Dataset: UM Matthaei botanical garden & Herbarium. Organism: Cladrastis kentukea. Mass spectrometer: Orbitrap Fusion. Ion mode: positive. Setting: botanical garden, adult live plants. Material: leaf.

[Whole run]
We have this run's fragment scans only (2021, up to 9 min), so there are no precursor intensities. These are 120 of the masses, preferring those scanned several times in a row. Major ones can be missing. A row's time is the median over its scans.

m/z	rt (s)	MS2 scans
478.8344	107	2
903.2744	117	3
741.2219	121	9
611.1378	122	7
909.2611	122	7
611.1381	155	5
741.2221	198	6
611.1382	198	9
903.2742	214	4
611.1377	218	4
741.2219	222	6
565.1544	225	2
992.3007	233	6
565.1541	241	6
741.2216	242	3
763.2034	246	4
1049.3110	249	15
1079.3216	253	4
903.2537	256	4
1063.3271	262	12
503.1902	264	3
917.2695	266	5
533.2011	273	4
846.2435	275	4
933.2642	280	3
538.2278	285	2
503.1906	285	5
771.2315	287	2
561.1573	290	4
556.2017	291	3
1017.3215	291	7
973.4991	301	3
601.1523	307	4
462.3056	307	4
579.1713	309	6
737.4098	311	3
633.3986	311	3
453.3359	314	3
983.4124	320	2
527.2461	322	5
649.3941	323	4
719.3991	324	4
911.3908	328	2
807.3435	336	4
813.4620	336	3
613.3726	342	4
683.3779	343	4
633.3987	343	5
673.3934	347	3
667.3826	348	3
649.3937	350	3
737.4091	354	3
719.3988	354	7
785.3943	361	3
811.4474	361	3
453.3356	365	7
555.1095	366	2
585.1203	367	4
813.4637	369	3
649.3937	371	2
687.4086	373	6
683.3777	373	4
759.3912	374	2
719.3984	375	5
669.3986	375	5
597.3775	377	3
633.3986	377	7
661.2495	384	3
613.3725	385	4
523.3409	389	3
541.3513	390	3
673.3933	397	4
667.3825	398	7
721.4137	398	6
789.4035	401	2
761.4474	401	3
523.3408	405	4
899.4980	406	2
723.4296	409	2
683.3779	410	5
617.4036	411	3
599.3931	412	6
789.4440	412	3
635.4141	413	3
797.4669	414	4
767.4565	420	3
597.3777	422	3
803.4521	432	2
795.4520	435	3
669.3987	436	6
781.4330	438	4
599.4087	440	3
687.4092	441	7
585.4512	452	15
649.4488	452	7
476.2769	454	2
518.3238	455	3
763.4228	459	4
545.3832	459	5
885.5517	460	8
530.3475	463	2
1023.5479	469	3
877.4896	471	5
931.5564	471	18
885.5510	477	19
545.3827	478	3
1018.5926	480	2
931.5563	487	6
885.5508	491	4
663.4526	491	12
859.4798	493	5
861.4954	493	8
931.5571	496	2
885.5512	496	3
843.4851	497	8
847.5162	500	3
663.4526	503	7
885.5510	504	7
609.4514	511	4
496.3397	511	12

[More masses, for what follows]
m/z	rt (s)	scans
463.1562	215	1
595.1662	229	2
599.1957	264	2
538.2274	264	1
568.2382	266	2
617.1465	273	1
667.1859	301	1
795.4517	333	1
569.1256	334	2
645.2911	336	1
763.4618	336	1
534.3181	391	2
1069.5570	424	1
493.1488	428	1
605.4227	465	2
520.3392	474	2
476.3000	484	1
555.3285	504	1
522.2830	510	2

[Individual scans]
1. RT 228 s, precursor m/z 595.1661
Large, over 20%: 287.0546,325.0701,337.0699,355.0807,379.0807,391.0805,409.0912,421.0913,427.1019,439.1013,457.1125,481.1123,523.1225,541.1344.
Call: [M+H]+, C27H30O15, O=c1cc(-c2ccc(O)cc2)oc2c(C3OC(CO)C(O)C(O)C3O)c(O)c(C3OC(CO)C(O)C(O)C3O)c(O)c12, Vicenin 2 [level 2]. Belongs to Flavonoids.
Peak assignments: m/z 287.0546 C15H11O6+; m/z 325.0701 C18H13O6+; m/z 337.0699 C19H13O6+; m/z 355.0807 C19H15O7+; m/z 427.1019 C22H19O9+; m/z 457.1125 C23H21O10+; m/z 481.1123 C25H21O10+; m/z 523.1225 C27H23O11+; m/z 541.1344 C27H25O12+ loss of 3 H2O

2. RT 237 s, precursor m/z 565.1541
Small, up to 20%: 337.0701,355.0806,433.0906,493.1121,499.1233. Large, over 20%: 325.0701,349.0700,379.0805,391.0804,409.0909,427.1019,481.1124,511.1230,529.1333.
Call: [M+H]+, C26H28O14, O=c1cc(-c2ccc(O)cc2)oc2c(C3OC(CO)C(O)C(O)C3O)c(O)c(C3OCC(O)C(O)C3O)c(O)c12, Isoschaftoside [level 2] Ambiguous: Schaftoside (O=c1cc(-c2ccc(O)cc2)oc2c(C3OCC(O)C(O)C3O)c(O)c(C3OC(CO)C(O)C(O)C3O)c(O)c12) fits too.
Peak assignments: m/z 325.0701 C18H13O6+; m/z 337.0701 C19H13O6+; m/z 355.0806 C19H15O7+; m/z 427.1019 C22H19O9+; m/z 433.0906 C24H17O8+; m/z 481.1124 C25H21O10+; m/z 493.1121 C26H21O10+; m/z 499.1233 C25H23O11+; m/z 511.1230 C26H23O11+ loss of 3 H2O; m/z 529.1333 C26H25O12+ loss of 2 H2O

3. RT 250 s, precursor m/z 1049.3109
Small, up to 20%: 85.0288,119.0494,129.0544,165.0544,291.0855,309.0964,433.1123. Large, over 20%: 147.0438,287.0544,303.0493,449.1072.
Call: Tentatively CC1OC(OCC2OC(Oc3c(-c4ccc(O)c(O)c4)oc4cc(OC5OC(C)C(O)C(O)C5O)cc(O)c4c3=O)C(OC3OC(C)C(O)C(O)C3O)C(O)C2OC(=O)C=Cc2ccc(O)cc2)C(O)C(O)C1O or a related isomer (C48H56O26, [M+H]+). Likely class: Flavonoids.
Peak assignments: m/z 85.0288 C4H5O2+; m/z 129.0544 C6H9O3+; m/z 147.0438 C9H7O2+; m/z 165.0544 C9H9O3+; m/z 287.0544 C15H11O6+; m/z 291.0855 C15H15O6+; m/z 303.0493 C15H11O7+; m/z 309.0964 C15H17O7+; m/z 433.1123 C21H21O10+; m/z 449.1072 C21H21O11+

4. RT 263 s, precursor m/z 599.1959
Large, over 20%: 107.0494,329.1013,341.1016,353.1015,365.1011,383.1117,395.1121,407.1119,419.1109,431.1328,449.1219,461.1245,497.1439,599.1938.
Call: Tentatively Phloretin + C-Hex, C-Hex, O=C(CCc1ccc(O)cc1)c1c(O)c(C2OC(CO)C(O)C(O)C2O)c(O)c(C2OC(CO)C(O)C(O)C2O)c1O (C27H34O15, [M+H]+). Likely class: Linear 1,3-diarylpropanoids.
Ranked candidates for C27H34O15 [M+H]+: Phloretin + C-Hex, C-Hex, O=C(CCc1ccc(O)cc1)c1c(O)c(C2OC(CO)C(O)C(O)C2O)c(O)c(C2OC(CO)C(O)C(O)C2O)c1O 52%; O=C(CCc1cc(C2OC(CO)C(O)C(O)C2O)c(O)c(C2OC(CO)C(O)C(O)C2O)c1)c1c(O)cc(O)cc1O 3%; not listed 45%
Peak assignments: m/z 107.0494 C7H7O+; m/z 329.1013 C18H17O6+; m/z 341.1016 C19H17O6+; m/z 419.1109 C24H19O7+; m/z 431.1328 C22H23O9+; m/z 449.1219 C25H21O8+; m/z 497.1439 C26H25O10+; m/z 599.1938 C27H35O15+ (precursor)

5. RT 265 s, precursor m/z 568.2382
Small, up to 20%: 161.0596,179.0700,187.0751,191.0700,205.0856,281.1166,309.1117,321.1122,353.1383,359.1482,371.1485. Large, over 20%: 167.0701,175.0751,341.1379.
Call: Tentatively Scorzonoside, COc1cc(C2Oc3c(OC)cc(C=CCO)cc3C2CO)cc(OC)c1OC1OC(CO)C(O)C(O)C1O or a related isomer (C27H34O12, [M+NH4]+).
Ranked candidates for C27H34O12 [M+NH4]+: Scorzonoside, COc1cc(C2Oc3c(OC)cc(C=CCO)cc3C2CO)cc(OC)c1OC1OC(CO)C(O)C(O)C1O 13%; COc1cc(C2Oc3c(OC)cc(C=CCO)cc3C2COC2OC(CO)C(O)C(O)C2O)cc(OC)c1O 4%; not listed 83%
Peak assignments: m/z 161.0596 C10H9O2+; m/z 167.0701 C9H11O3+; m/z 175.0751 C11H11O2+; m/z 179.0700 C10H11O3+; m/z 187.0751 C12H11O2+; m/z 191.0700 C11H11O3+; m/z 205.0856 C12H13O3+; m/z 281.1166 C18H17O3+; m/z 309.1117 C19H17O4+; m/z 341.1379 C20H21O5+; m/z 359.1482 C20H23O6+; m/z 371.1485 C21H23O6+

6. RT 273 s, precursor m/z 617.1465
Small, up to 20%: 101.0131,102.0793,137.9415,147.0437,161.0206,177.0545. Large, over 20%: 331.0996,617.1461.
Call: Tentatively kaempferol-3-O-rutinoside, CC1OC(OCC2OC(Oc3c(-c4ccc(O)cc4)oc4cc(O)cc(O)c4c3=O)C(O)C(O)C2O)C(O)C(O)C1O or a related isomer (C27H30O15, [M+Na]+). Likely class: Flavonoids.
Peak assignments: m/z 147.0437 C9H7O2+; m/z 161.0206 C7H6NaO3+; m/z 177.0545 C10H9O3+; m/z 331.0996 C12H20NaO9+; m/z 617.1461 C27H30NaO15+ (precursor)

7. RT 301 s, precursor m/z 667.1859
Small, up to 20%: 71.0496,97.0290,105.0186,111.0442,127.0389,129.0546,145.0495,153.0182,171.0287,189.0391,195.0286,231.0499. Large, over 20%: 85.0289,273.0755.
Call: Tentatively 6''-O-Malonylnaringin, CC1OC(OC2C(Oc3cc(O)c4c(c3)OC(c3ccc(O)cc3)CC4=O)OC(COC(=O)CC(=O)O)C(O)C2O)C(O)C(O)C1O or a related isomer (C30H34O17, [M+H]+). Likely class: Flavonoids.
Peak assignments: m/z 71.0496 C4H7O+; m/z 85.0289 C4H5O2+; m/z 97.0290 C5H5O2+; m/z 105.0186 C3H5O4+; m/z 111.0442 C6H7O2+; m/z 127.0389 C6H7O3+; m/z 129.0546 C6H9O3+; m/z 145.0495 C6H9O4+; m/z 153.0182 C7H5O4+; m/z 171.0287 C7H7O5+; m/z 189.0391 C7H9O6+; m/z 195.0286 C9H7O5+; m/z 231.0499 C9H11O7+; m/z 273.0755 C15H13O5+

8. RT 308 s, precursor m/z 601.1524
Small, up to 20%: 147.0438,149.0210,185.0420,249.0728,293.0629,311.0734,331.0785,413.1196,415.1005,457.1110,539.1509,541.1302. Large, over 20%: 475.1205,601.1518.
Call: Tentatively Cc1occc(=O)c1OC1OC(COC(=O)CC(C)(O)CC(=O)O)C(OC(=O)C=Cc2ccc(O)cc2)C(O)C1O or a related isomer (C27H30O14, [M+Na]+). Likely class: Saccharolipids.
Ranked candidates for C27H30O14 [M+Na]+: Cc1occc(=O)c1OC1OC(COC(=O)CC(C)(O)CC(=O)O)C(OC(=O)C=Cc2ccc(O)cc2)C(O)C1O 23%; Cc1occc(=O)c1OC1OC(COC(=O)CC(C)(O)CC(=O)O)C(O)C(OC(=O)C=Cc2ccc(O)cc2)C1O 21%; Cc1occc(=O)c1OC1OC(COC(=O)CC(C)(O)CC(=O)O)C(O)C(O)C1OC(=O)C=Cc1ccc(O)cc1 17%; not listed 39%
Peak assignments: m/z 149.0210 C6H6NaO3+; m/z 185.0420 C6H10NaO5+; m/z 249.0728 C11H14NaO5+; m/z 293.0629 C12H14NaO7+; m/z 311.0734 C12H16NaO8+; m/z 331.0785 C15H16NaO7+; m/z 413.1196 C20H22NaO8+; m/z 475.1205 C21H24NaO11+; m/z 539.1509 C26H28NaO11+ loss of CH2O3; m/z 541.1302 C25H26NaO12+ loss of C2H4O2; m/z 601.1518 C27H30NaO14+ (precursor)

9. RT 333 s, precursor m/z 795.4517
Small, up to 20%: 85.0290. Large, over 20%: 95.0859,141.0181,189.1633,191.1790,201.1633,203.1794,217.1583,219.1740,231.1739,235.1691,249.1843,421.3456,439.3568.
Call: Likely Wedelin, CC1(C)CCC2(C(=O)OC3OC(CO)C(O)C(O)C3O)CCC3(C)C(=CCC4C5(C)CCC(OC6OC(C(=O)O)C(O)C(O)C6O)C(C)(C)C5CCC43C)C2C1 or a close isomer (C42H66O14, [M+H]+).
Peak assignments: m/z 85.0290 C4H5O2+; m/z 95.0859 C7H11+; m/z 141.0181 C6H5O4+; m/z 189.1633 C14H21+; m/z 191.1790 C14H23+; m/z 201.1633 C15H21+; m/z 203.1794 C15H23+; m/z 217.1583 C15H21O+; m/z 219.1740 C15H23O+; m/z 231.1739 C16H23O+; m/z 235.1691 C15H23O2+; m/z 249.1843 C16H25O2+; m/z 421.3456 C30H45O+; m/z 439.3568 C30H47O2+

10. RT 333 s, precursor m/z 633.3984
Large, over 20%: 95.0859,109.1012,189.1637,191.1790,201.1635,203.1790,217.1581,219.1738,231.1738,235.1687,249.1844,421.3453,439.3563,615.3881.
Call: Likely Calenduloside E, CC1(C)CCC2(C(=O)O)CCC3(C)C(=CCC4C5(C)CCC(OC6OC(C(=O)O)C(O)C(O)C6O)C(C)(C)C5CCC43C)C2C1 or a close isomer (C36H56O9, [M+H]+).
Peak assignments: m/z 95.0859 C7H11+; m/z 109.1012 C8H13+; m/z 189.1637 C14H21+; m/z 191.1790 C14H23+; m/z 201.1635 C15H21+; m/z 203.1790 C15H23+; m/z 217.1581 C15H21O+; m/z 219.1738 C15H23O+; m/z 231.1738 C16H23O+; m/z 235.1687 C15H23O2+; m/z 249.1844 C16H25O2+; m/z 421.3453 C30H45O+; m/z 439.3563 C30H47O2+; m/z 615.3881 C36H55O8+ loss of H2O

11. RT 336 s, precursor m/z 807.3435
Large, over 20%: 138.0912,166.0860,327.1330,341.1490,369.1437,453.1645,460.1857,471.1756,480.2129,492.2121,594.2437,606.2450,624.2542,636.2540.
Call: Tentatively C=CC1=C(C)C(Cc2[nH]c(C3c4[nH]c(Cc5[nH]c(C=O)c(C)c5CCOC5OC(CO)C(O)C(O)C5O)c(C)c4C(=O)C3C(=O)OC)c(CCC(=O)O)c2C)NC1=O or a related isomer (C41H50N4O13, [M+H]+). Likely class: Tetrapyrroles and derivatives.
Ranked candidates for C41H50N4O13 [M+H]+: C=CC1=C(C)C(Cc2[nH]c(C3c4[nH]c(Cc5[nH]c(C=O)c(C)c5CCOC5OC(CO)C(O)C(O)C5O)c(C)c4C(=O)C3C(=O)OC)c(CCC(=O)O)c2C)NC1=O 30%; not listed 70%
Peak assignments: m/z 138.0912 C8H12NO+; m/z 166.0860 C9H12NO2+; m/z 327.1330 C18H19N2O4+; m/z 341.1490 C19H21N2O4+; m/z 369.1437 C20H21N2O5+; m/z 453.1645 C24H25N2O7+; m/z 460.1857 C26H26N3O5+; m/z 471.1756 C24H27N2O8+; m/z 480.2129 C26H30N3O6+; m/z 492.2121 C27H30N3O6+; m/z 594.2437 C31H36N3O9+; m/z 606.2450 C32H36N3O9+; m/z 624.2542 C32H38N3O10+; m/z 636.2540 C33H38N3O10+

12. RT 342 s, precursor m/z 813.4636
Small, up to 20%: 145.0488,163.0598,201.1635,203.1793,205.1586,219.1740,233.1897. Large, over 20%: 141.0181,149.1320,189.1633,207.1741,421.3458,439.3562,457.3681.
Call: Tentatively Kudzusaponin SA1, CC1(C)CC2C3=CCC4C5(C)CCC(OC6OC(C(=O)O)C(O)C(O)C6OC6OC(CO)C(O)C(O)C6O)C(C)(CO)C5CCC4(C)C3(C)CCC2(C)C(O)C1O or a related isomer (C42H68O15, [M+H]+).
Ranked candidates for C42H68O15 [M+H]+: Kudzusaponin SA1, CC1(C)CC2C3=CCC4C5(C)CCC(OC6OC(C(=O)O)C(O)C(O)C6OC6OC(CO)C(O)C(O)C6O)C(C)(CO)C5CCC4(C)C3(C)CCC2(C)C(O)C1O 16%; not listed 84%
Peak assignments: m/z 141.0181 C6H5O4+; m/z 145.0488 C6H9O4+; m/z 149.1320 C11H17+; m/z 163.0598 C6H11O5+; m/z 189.1633 C14H21+; m/z 201.1635 C15H21+; m/z 203.1793 C15H23+; m/z 205.1586 C14H21O+; m/z 207.1741 C14H23O+; m/z 219.1740 C15H23O+; m/z 233.1897 C16H25O+; m/z 421.3458 C30H45O+; m/z 439.3562 C30H47O2+; m/z 457.3681 C30H49O3+

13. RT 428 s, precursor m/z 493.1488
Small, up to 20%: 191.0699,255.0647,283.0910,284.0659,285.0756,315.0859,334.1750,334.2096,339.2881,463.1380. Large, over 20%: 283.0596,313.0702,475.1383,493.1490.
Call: Tentatively COc1ccc(-c2coc3c4c(ccc3c2=O)OC(c2cc(OC)c(O)c(OC)c2)C(CO)O4)cc1 (C27H24O9, [M+H]+).
Ranked candidates for C27H24O9 [M+H]+: COc1ccc(-c2coc3c4c(ccc3c2=O)OC(c2cc(OC)c(O)c(OC)c2)C(CO)O4)cc1 61%; not listed 39%
Peak assignments: m/z 255.0647 C15H11O4+; m/z 283.0596 C16H11O5+; m/z 285.0756 C16H13O5+; m/z 313.0702 C17H13O6+; m/z 315.0859 C17H15O6+; m/z 463.1380 C26H23O8+ loss of CH2O; m/z 475.1383 C27H23O8+ loss of H2O; m/z 493.1490 C27H25O9+ (precursor)

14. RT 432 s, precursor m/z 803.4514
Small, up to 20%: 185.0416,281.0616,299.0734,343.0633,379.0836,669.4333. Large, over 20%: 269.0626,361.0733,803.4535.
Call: Tentatively CC1(C)CCC2(C)C(O)CC3(C)C(=CCC4C5(C)CCC(OC6OC(C(=O)O)C(O)C(O)C6OC6OC(CO)C(O)C(O)C6O)C(C)(C)C5CCC43C)C2C1 or a related isomer (C42H68O13, [M+Na]+).
Peak assignments: m/z 269.0626 C10H14NaO7+; m/z 299.0734 C11H16NaO8+; m/z 343.0633 C12H16NaO10+; m/z 361.0733 C12H18NaO11+; m/z 379.0836 C12H20NaO12+; m/z 803.4535 C42H68NaO13+ (precursor)

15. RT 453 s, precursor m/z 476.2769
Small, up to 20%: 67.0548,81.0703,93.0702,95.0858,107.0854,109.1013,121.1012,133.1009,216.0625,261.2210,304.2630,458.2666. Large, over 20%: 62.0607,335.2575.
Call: Fragments are those of a lysophosphatidylethanolamine. Mass fits LPE 18:3, C23H42NO7P, as [M+H]+.
Peak assignments: m/z 62.0607 C2H8NO+; m/z 81.0703 C6H9+; m/z 93.0702 C7H9+; m/z 95.0858 C7H11+; m/z 109.1013 C8H13+; m/z 261.2210 C18H29O+; m/z 304.2630 C20H34NO+; m/z 335.2575 C21H35O3+; m/z 458.2666 C23H41NO6P+ loss of H2O

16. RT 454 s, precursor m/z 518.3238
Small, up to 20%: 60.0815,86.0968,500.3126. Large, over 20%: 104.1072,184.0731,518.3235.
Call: Lipid: LPC 18:3 (C26H48NO7P, [M+H]+).
Peak assignments: m/z 86.0968 C5H12N+; m/z 104.1072 C5H14NO+; m/z 184.0731 C5H15NO4P+; m/z 500.3126 C26H47NO6P+ loss of H2O; m/z 518.3235 C26H49NO7P+ (precursor)

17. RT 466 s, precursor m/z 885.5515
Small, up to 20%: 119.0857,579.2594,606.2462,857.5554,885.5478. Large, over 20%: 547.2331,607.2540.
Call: Tentatively Pheophytin-b, C=Cc1c(C)c2cc3nc(c4c5[nH]c(cc6nc(cc1[nH]2)C(C=O)=C6CC)c(C)c5C(=O)C4C(=O)OC)C(CCC(=O)OCC=C(C)CCCC(C)CCCC(C)CCCC(C)C)C3C or a related isomer (C55H72N4O6, [M+H]+). Likely class: Tetrapyrroles and derivatives.
Peak assignments: m/z 547.2331 C33H31N4O4+; m/z 579.2594 C34H35N4O5+; m/z 606.2462 C35H34N4O6+•; m/z 607.2540 C35H35N4O6+; m/z 885.5478 C55H73N4O6+ (precursor)

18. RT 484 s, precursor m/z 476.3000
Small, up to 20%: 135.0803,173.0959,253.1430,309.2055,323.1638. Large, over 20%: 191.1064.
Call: [M+NH4]+ of C27H38O6, probably CCCCOCCOCC(O)COc1ccc(C(C)(C)c2ccc(OCC3CO3)cc2)cc1. Likely class: Benzene and substituted derivatives.
Ranked candidates for C27H38O6 [M+NH4]+: CCCCOCCOCC(O)COc1ccc(C(C)(C)c2ccc(OCC3CO3)cc2)cc1 78%; not listed 22%
Peak assignments: m/z 135.0803 C9H11O+; m/z 173.0959 C12H13O+; m/z 191.1064 C12H15O2+ (*C(C)(C)c1ccc(OCC2CO2)cc1); m/z 309.2055 C18H29O4+ (*C(C)(C)c1ccc(OCC(O)COCCOCCCC)cc1)

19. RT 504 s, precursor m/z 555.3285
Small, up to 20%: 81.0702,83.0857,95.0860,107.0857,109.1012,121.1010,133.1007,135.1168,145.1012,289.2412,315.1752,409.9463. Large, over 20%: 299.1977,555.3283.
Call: Tentatively CCCCOCCOCC(O)COc1ccc(C(C)(C)c2ccc(OCC(O)COCCCC)cc2)cc1 (C31H48O7, [M+Na]+). Likely class: Benzene and substituted derivatives. This ion alone may not settle the call.
Peak assignments: m/z 81.0702 C6H9+; m/z 83.0857 C6H11+; m/z 95.0860 C7H11+; m/z 107.0857 C8H11+; m/z 109.1012 C8H13+; m/z 299.1977 C18H28NaO2+; m/z 555.3283 C31H48NaO7+ (precursor)

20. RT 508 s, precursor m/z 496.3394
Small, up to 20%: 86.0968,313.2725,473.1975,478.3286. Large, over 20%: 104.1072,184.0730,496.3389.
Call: LPC 16:0, C24H50NO7P, [M+H]+; lysophosphatidylcholine by its class-specific fragments. Branching and the place of the chain on the backbone are not determined.
Peak assignments: m/z 86.0968 C5H12N+; m/z 104.1072 C5H14NO+; m/z 184.0730 C5H15NO4P+; m/z 478.3286 C24H49NO6P+ loss of H2O; m/z 496.3389 C24H51NO7P+ (precursor)

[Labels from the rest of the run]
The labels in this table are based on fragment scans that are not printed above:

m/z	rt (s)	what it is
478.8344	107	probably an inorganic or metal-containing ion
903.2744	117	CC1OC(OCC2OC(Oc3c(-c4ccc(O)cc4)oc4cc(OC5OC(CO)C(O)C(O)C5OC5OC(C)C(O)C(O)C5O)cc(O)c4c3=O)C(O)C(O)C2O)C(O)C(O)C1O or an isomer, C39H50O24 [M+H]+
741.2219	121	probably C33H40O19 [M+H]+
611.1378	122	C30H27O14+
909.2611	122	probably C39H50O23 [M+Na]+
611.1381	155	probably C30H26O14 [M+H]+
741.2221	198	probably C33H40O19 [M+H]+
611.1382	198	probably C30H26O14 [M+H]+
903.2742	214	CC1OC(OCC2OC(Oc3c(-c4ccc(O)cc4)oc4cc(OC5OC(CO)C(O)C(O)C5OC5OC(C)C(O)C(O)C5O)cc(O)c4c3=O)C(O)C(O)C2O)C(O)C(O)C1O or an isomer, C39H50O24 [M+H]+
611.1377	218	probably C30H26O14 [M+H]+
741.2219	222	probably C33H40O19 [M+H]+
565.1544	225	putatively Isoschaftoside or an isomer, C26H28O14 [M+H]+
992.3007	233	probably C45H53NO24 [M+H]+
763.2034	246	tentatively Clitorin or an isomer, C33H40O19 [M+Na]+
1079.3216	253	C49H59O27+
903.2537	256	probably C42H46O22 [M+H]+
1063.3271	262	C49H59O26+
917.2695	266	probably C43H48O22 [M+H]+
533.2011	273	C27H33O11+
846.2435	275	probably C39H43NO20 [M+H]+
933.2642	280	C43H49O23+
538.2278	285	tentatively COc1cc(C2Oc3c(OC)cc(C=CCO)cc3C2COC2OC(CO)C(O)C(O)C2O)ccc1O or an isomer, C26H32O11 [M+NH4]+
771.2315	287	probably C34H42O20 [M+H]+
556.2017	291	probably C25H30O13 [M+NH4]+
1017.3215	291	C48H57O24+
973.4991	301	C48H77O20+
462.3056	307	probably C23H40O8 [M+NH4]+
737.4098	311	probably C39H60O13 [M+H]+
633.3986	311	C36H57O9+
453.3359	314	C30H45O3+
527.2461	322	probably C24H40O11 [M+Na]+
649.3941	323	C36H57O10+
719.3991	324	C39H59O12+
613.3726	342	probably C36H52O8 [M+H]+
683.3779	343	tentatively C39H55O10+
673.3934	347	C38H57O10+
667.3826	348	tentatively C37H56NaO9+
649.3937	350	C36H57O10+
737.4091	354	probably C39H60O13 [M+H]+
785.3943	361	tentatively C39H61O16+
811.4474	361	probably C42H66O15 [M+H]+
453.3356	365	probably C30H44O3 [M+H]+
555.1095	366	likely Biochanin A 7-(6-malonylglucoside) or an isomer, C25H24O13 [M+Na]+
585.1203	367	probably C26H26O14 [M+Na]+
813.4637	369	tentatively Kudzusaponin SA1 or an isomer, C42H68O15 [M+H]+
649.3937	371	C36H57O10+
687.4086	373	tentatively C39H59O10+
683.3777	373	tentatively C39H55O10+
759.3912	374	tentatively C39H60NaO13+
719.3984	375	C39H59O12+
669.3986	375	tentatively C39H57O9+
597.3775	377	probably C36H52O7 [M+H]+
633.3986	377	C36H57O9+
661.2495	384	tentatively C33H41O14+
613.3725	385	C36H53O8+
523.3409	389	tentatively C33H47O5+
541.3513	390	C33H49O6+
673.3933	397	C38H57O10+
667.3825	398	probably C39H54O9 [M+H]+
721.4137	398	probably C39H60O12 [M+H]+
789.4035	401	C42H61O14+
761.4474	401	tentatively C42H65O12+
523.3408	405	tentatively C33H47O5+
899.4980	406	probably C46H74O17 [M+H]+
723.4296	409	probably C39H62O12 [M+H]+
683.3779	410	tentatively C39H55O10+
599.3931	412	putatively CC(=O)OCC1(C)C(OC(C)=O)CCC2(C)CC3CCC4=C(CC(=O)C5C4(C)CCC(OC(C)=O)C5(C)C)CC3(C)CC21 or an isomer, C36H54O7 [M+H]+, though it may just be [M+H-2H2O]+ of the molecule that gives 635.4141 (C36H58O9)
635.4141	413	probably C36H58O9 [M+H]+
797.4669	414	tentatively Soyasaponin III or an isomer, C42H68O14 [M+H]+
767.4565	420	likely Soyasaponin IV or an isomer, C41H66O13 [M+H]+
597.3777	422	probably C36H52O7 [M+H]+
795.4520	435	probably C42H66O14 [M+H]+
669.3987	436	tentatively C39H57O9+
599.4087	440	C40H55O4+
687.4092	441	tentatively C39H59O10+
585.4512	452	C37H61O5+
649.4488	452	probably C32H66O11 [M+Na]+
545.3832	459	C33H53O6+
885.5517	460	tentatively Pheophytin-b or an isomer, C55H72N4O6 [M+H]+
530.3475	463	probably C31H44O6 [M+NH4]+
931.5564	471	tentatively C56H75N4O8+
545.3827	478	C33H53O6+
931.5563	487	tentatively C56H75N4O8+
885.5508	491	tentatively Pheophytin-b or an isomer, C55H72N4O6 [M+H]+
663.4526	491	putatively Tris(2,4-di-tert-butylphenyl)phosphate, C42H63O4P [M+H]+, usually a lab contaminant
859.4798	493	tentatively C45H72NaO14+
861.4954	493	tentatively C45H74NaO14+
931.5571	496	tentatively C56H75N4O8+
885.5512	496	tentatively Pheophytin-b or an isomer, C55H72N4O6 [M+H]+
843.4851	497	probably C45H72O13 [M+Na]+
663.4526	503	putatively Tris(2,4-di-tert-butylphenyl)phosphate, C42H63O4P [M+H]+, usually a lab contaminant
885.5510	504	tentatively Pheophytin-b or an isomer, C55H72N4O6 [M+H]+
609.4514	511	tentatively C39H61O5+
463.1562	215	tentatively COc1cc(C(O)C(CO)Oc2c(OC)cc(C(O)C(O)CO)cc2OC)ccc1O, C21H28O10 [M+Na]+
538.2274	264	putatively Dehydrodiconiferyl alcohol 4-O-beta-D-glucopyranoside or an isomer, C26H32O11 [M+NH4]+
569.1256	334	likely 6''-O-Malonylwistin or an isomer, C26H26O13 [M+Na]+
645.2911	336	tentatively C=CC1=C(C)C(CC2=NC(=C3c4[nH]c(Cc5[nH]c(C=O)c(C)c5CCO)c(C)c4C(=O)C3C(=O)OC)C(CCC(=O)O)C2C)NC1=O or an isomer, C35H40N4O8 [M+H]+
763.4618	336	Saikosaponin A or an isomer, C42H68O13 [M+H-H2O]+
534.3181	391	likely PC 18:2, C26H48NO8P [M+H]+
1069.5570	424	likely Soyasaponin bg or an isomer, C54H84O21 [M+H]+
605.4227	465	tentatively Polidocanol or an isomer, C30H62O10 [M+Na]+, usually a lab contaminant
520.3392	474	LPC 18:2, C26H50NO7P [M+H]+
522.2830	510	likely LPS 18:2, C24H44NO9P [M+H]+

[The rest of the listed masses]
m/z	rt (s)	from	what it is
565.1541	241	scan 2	putatively Isoschaftoside or an isomer, C26H28O14 [M+H]+
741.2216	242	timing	probably [M+H]+ of the molecule that gives 763.2034 (tentatively Clitorin or an isomer)
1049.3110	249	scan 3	tentatively CC1OC(OCC2OC(Oc3c(-c4ccc(O)c(O)c4)oc4cc(OC5OC(C)C(O)C(O)C5O)cc(O)c4c3=O)C(OC3OC(C)C(O)C(O)C3O)C(O)C2OC(=O)C=Cc2ccc(O)cc2)C(O)C(O)C1O or an isomer, C48H56O26 [M+H]+
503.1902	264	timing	probably [M+H-H2O]+ of the molecule that gives 538.2274 (C26H32O11)
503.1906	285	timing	probably [M+H-H2O]+ of the molecule that gives 538.2278 (C26H32O11)
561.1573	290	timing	probably [M+Na]+ of the molecule that gives 556.2017 (C25H30O13)
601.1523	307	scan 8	tentatively Cc1occc(=O)c1OC1OC(COC(=O)CC(C)(O)CC(=O)O)C(OC(=O)C=Cc2ccc(O)cc2)C(O)C1O or an isomer, C27H30O14 [M+Na]+
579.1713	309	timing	probably [M+H]+ of the molecule that gives 601.1523 (C27H30O14)
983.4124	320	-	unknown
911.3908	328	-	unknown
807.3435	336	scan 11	tentatively C=CC1=C(C)C(Cc2[nH]c(C3c4[nH]c(Cc5[nH]c(C=O)c(C)c5CCOC5OC(CO)C(O)C(O)C5O)c(C)c4C(=O)C3C(=O)OC)c(CCC(=O)O)c2C)NC1=O or an isomer, C41H50N4O13 [M+H]+
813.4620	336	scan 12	tentatively Kudzusaponin SA1 or an isomer, C42H68O15 [M+H]+
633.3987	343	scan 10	likely Calenduloside E or an isomer, C36H56O9 [M+H]+
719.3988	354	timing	probably [M+H-H2O]+ of the molecule that gives 737.4091 (C39H60O13)
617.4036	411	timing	probably [M+H-H2O]+ of the molecule that gives 635.4141 (C36H58O9)
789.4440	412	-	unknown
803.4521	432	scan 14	tentatively CC1(C)CCC2(C)C(O)CC3(C)C(=CCC4C5(C)CCC(OC6OC(C(=O)O)C(O)C(O)C6OC6OC(CO)C(O)C(O)C6O)C(C)(C)C5CCC43C)C2C1 or an isomer, C42H68O13 [M+Na]+
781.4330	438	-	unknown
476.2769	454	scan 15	LPE 18:3, C23H42NO7P [M+H]+
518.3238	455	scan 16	LPC 18:3, C26H48NO7P [M+H]+
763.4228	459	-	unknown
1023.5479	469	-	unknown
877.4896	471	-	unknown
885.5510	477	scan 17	tentatively Pheophytin-b or an isomer, C55H72N4O6 [M+H]+
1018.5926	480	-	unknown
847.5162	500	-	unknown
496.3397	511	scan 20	LPC 16:0, C24H50NO7P [M+H]+
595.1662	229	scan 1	putatively Vicenin 2, C27H30O15 [M+H]+
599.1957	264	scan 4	tentatively Phloretin + C-Hex, C-Hex, C27H34O15 [M+H]+
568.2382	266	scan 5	tentatively Scorzonoside or an isomer, C27H34O12 [M+NH4]+
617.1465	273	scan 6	tentatively kaempferol-3-O-rutinoside or an isomer, C27H30O15 [M+Na]+
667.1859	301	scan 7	tentatively 6''-O-Malonylnaringin or an isomer, C30H34O17 [M+H]+
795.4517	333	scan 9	likely Wedelin or an isomer, C42H66O14 [M+H]+
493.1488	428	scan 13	tentatively COc1ccc(-c2coc3c4c(ccc3c2=O)OC(c2cc(OC)c(O)c(OC)c2)C(CO)O4)cc1, C27H24O9 [M+H]+
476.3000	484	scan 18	likely CCCCOCCOCC(O)COc1ccc(C(C)(C)c2ccc(OCC3CO3)cc2)cc1, C27H38O6 [M+NH4]+, usually a lab contaminant
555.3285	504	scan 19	tentatively CCCCOCCOCC(O)COc1ccc(C(C)(C)c2ccc(OCC(O)COCCCC)cc2)cc1, C31H48O7 [M+Na]+, usually a lab contaminant

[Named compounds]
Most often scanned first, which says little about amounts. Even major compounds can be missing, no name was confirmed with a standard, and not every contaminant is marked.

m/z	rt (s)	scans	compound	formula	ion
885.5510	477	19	tentatively Pheophytin-b or an isomer	C55H72N4O6	[M+H]+
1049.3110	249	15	tentatively CC1OC(OCC2OC(Oc3c(-c4ccc(O)c(O)c4)oc4cc(OC5OC(C)C(O)C(O)C5O)cc(O)c4c3=O)C(OC3OC(C)C(O)C(O)C3O)C(O)C2OC(=O)C=Cc2ccc(O)cc2)C(O)C(O)C1O or an isomer	C48H56O26	[M+H]+
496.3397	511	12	LPC 16:0	C24H50NO7P	[M+H]+
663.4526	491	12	putatively Tris(2,4-di-tert-butylphenyl)phosphate, usually a lab contaminant	C42H63O4P	[M+H]+
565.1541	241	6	putatively Isoschaftoside or an isomer	C26H28O14	[M+H]+
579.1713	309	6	tentatively Cc1occc(=O)c1OC1OC(COC(=O)CC(C)(O)CC(=O)O)C(OC(=O)C=Cc2ccc(O)cc2)C(O)C1O or an isomer	C27H30O14	probably [M+H]+
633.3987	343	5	likely Calenduloside E or an isomer	C36H56O9	[M+H]+
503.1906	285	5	tentatively COc1cc(C2Oc3c(OC)cc(C=CCO)cc3C2COC2OC(CO)C(O)C(O)C2O)ccc1O or an isomer	C26H32O11	probably [M+H-H2O]+
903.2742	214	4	CC1OC(OCC2OC(Oc3c(-c4ccc(O)cc4)oc4cc(OC5OC(CO)C(O)C(O)C5OC5OC(C)C(O)C(O)C5O)cc(O)c4c3=O)C(O)C(O)C2O)C(O)C(O)C1O or an isomer	C39H50O24	[M+H]+
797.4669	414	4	tentatively Soyasaponin III or an isomer	C42H68O14	[M+H]+
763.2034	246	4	tentatively Clitorin or an isomer	C33H40O19	[M+Na]+
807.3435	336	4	tentatively C=CC1=C(C)C(Cc2[nH]c(C3c4[nH]c(Cc5[nH]c(C=O)c(C)c5CCOC5OC(CO)C(O)C(O)C5O)c(C)c4C(=O)C3C(=O)OC)c(CCC(=O)O)c2C)NC1=O or an isomer	C41H50N4O13	[M+H]+
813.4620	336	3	tentatively Kudzusaponin SA1 or an isomer	C42H68O15	[M+H]+
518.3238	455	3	LPC 18:3	C26H48NO7P	[M+H]+
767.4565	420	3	likely Soyasaponin IV or an isomer	C41H66O13	[M+H]+
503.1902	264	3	putatively Dehydrodiconiferyl alcohol 4-O-beta-D-glucopyranoside or an isomer	C26H32O11	probably [M+H-H2O]+
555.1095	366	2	likely Biochanin A 7-(6-malonylglucoside) or an isomer	C25H24O13	[M+Na]+
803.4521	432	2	tentatively CC1(C)CCC2(C)C(O)CC3(C)C(=CCC4C5(C)CCC(OC6OC(C(=O)O)C(O)C(O)C6OC6OC(CO)C(O)C(O)C6O)C(C)(C)C5CCC43C)C2C1 or an isomer	C42H68O13	[M+Na]+
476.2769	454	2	LPE 18:3	C23H42NO7P	[M+H]+
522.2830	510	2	likely LPS 18:2	C24H44NO9P	[M+H]+
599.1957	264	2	tentatively Phloretin + C-Hex, C-Hex	C27H34O15	[M+H]+
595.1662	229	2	putatively Vicenin 2	C27H30O15	[M+H]+
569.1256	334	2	likely 6''-O-Malonylwistin or an isomer	C26H26O13	[M+Na]+
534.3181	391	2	likely PC 18:2	C26H48NO8P	[M+H]+
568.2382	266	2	tentatively Scorzonoside or an isomer	C27H34O12	[M+NH4]+
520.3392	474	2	LPC 18:2	C26H50NO7P	[M+H]+
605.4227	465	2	tentatively Polidocanol or an isomer, usually a lab contaminant	C30H62O10	[M+Na]+
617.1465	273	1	tentatively kaempferol-3-O-rutinoside or an isomer	C27H30O15	[M+Na]+
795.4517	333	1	likely Wedelin or an isomer	C42H66O14	[M+H]+
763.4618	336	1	Saikosaponin A or an isomer	C42H68O13	[M+H-H2O]+
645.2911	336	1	tentatively C=CC1=C(C)C(CC2=NC(=C3c4[nH]c(Cc5[nH]c(C=O)c(C)c5CCO)c(C)c4C(=O)C3C(=O)OC)C(CCC(=O)O)C2C)NC1=O or an isomer	C35H40N4O8	[M+H]+
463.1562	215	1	tentatively COc1cc(C(O)C(CO)Oc2c(OC)cc(C(O)C(O)CO)cc2OC)ccc1O	C21H28O10	[M+Na]+
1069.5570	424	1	likely Soyasaponin bg or an isomer	C54H84O21	[M+H]+
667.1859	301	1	tentatively 6''-O-Malonylnaringin or an isomer	C30H34O17	[M+H]+
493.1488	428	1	tentatively COc1ccc(-c2coc3c4c(ccc3c2=O)OC(c2cc(OC)c(O)c(OC)c2)C(CO)O4)cc1	C27H24O9	[M+H]+
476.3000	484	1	likely CCCCOCCOCC(O)COc1ccc(C(C)(C)c2ccc(OCC3CO3)cc2)cc1, usually a lab contaminant	C27H38O6	[M+NH4]+
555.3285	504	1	tentatively CCCCOCCOCC(O)COc1ccc(C(C)(C)c2ccc(OCC(O)COCCCC)cc2)cc1, usually a lab contaminant	C31H48O7	[M+Na]+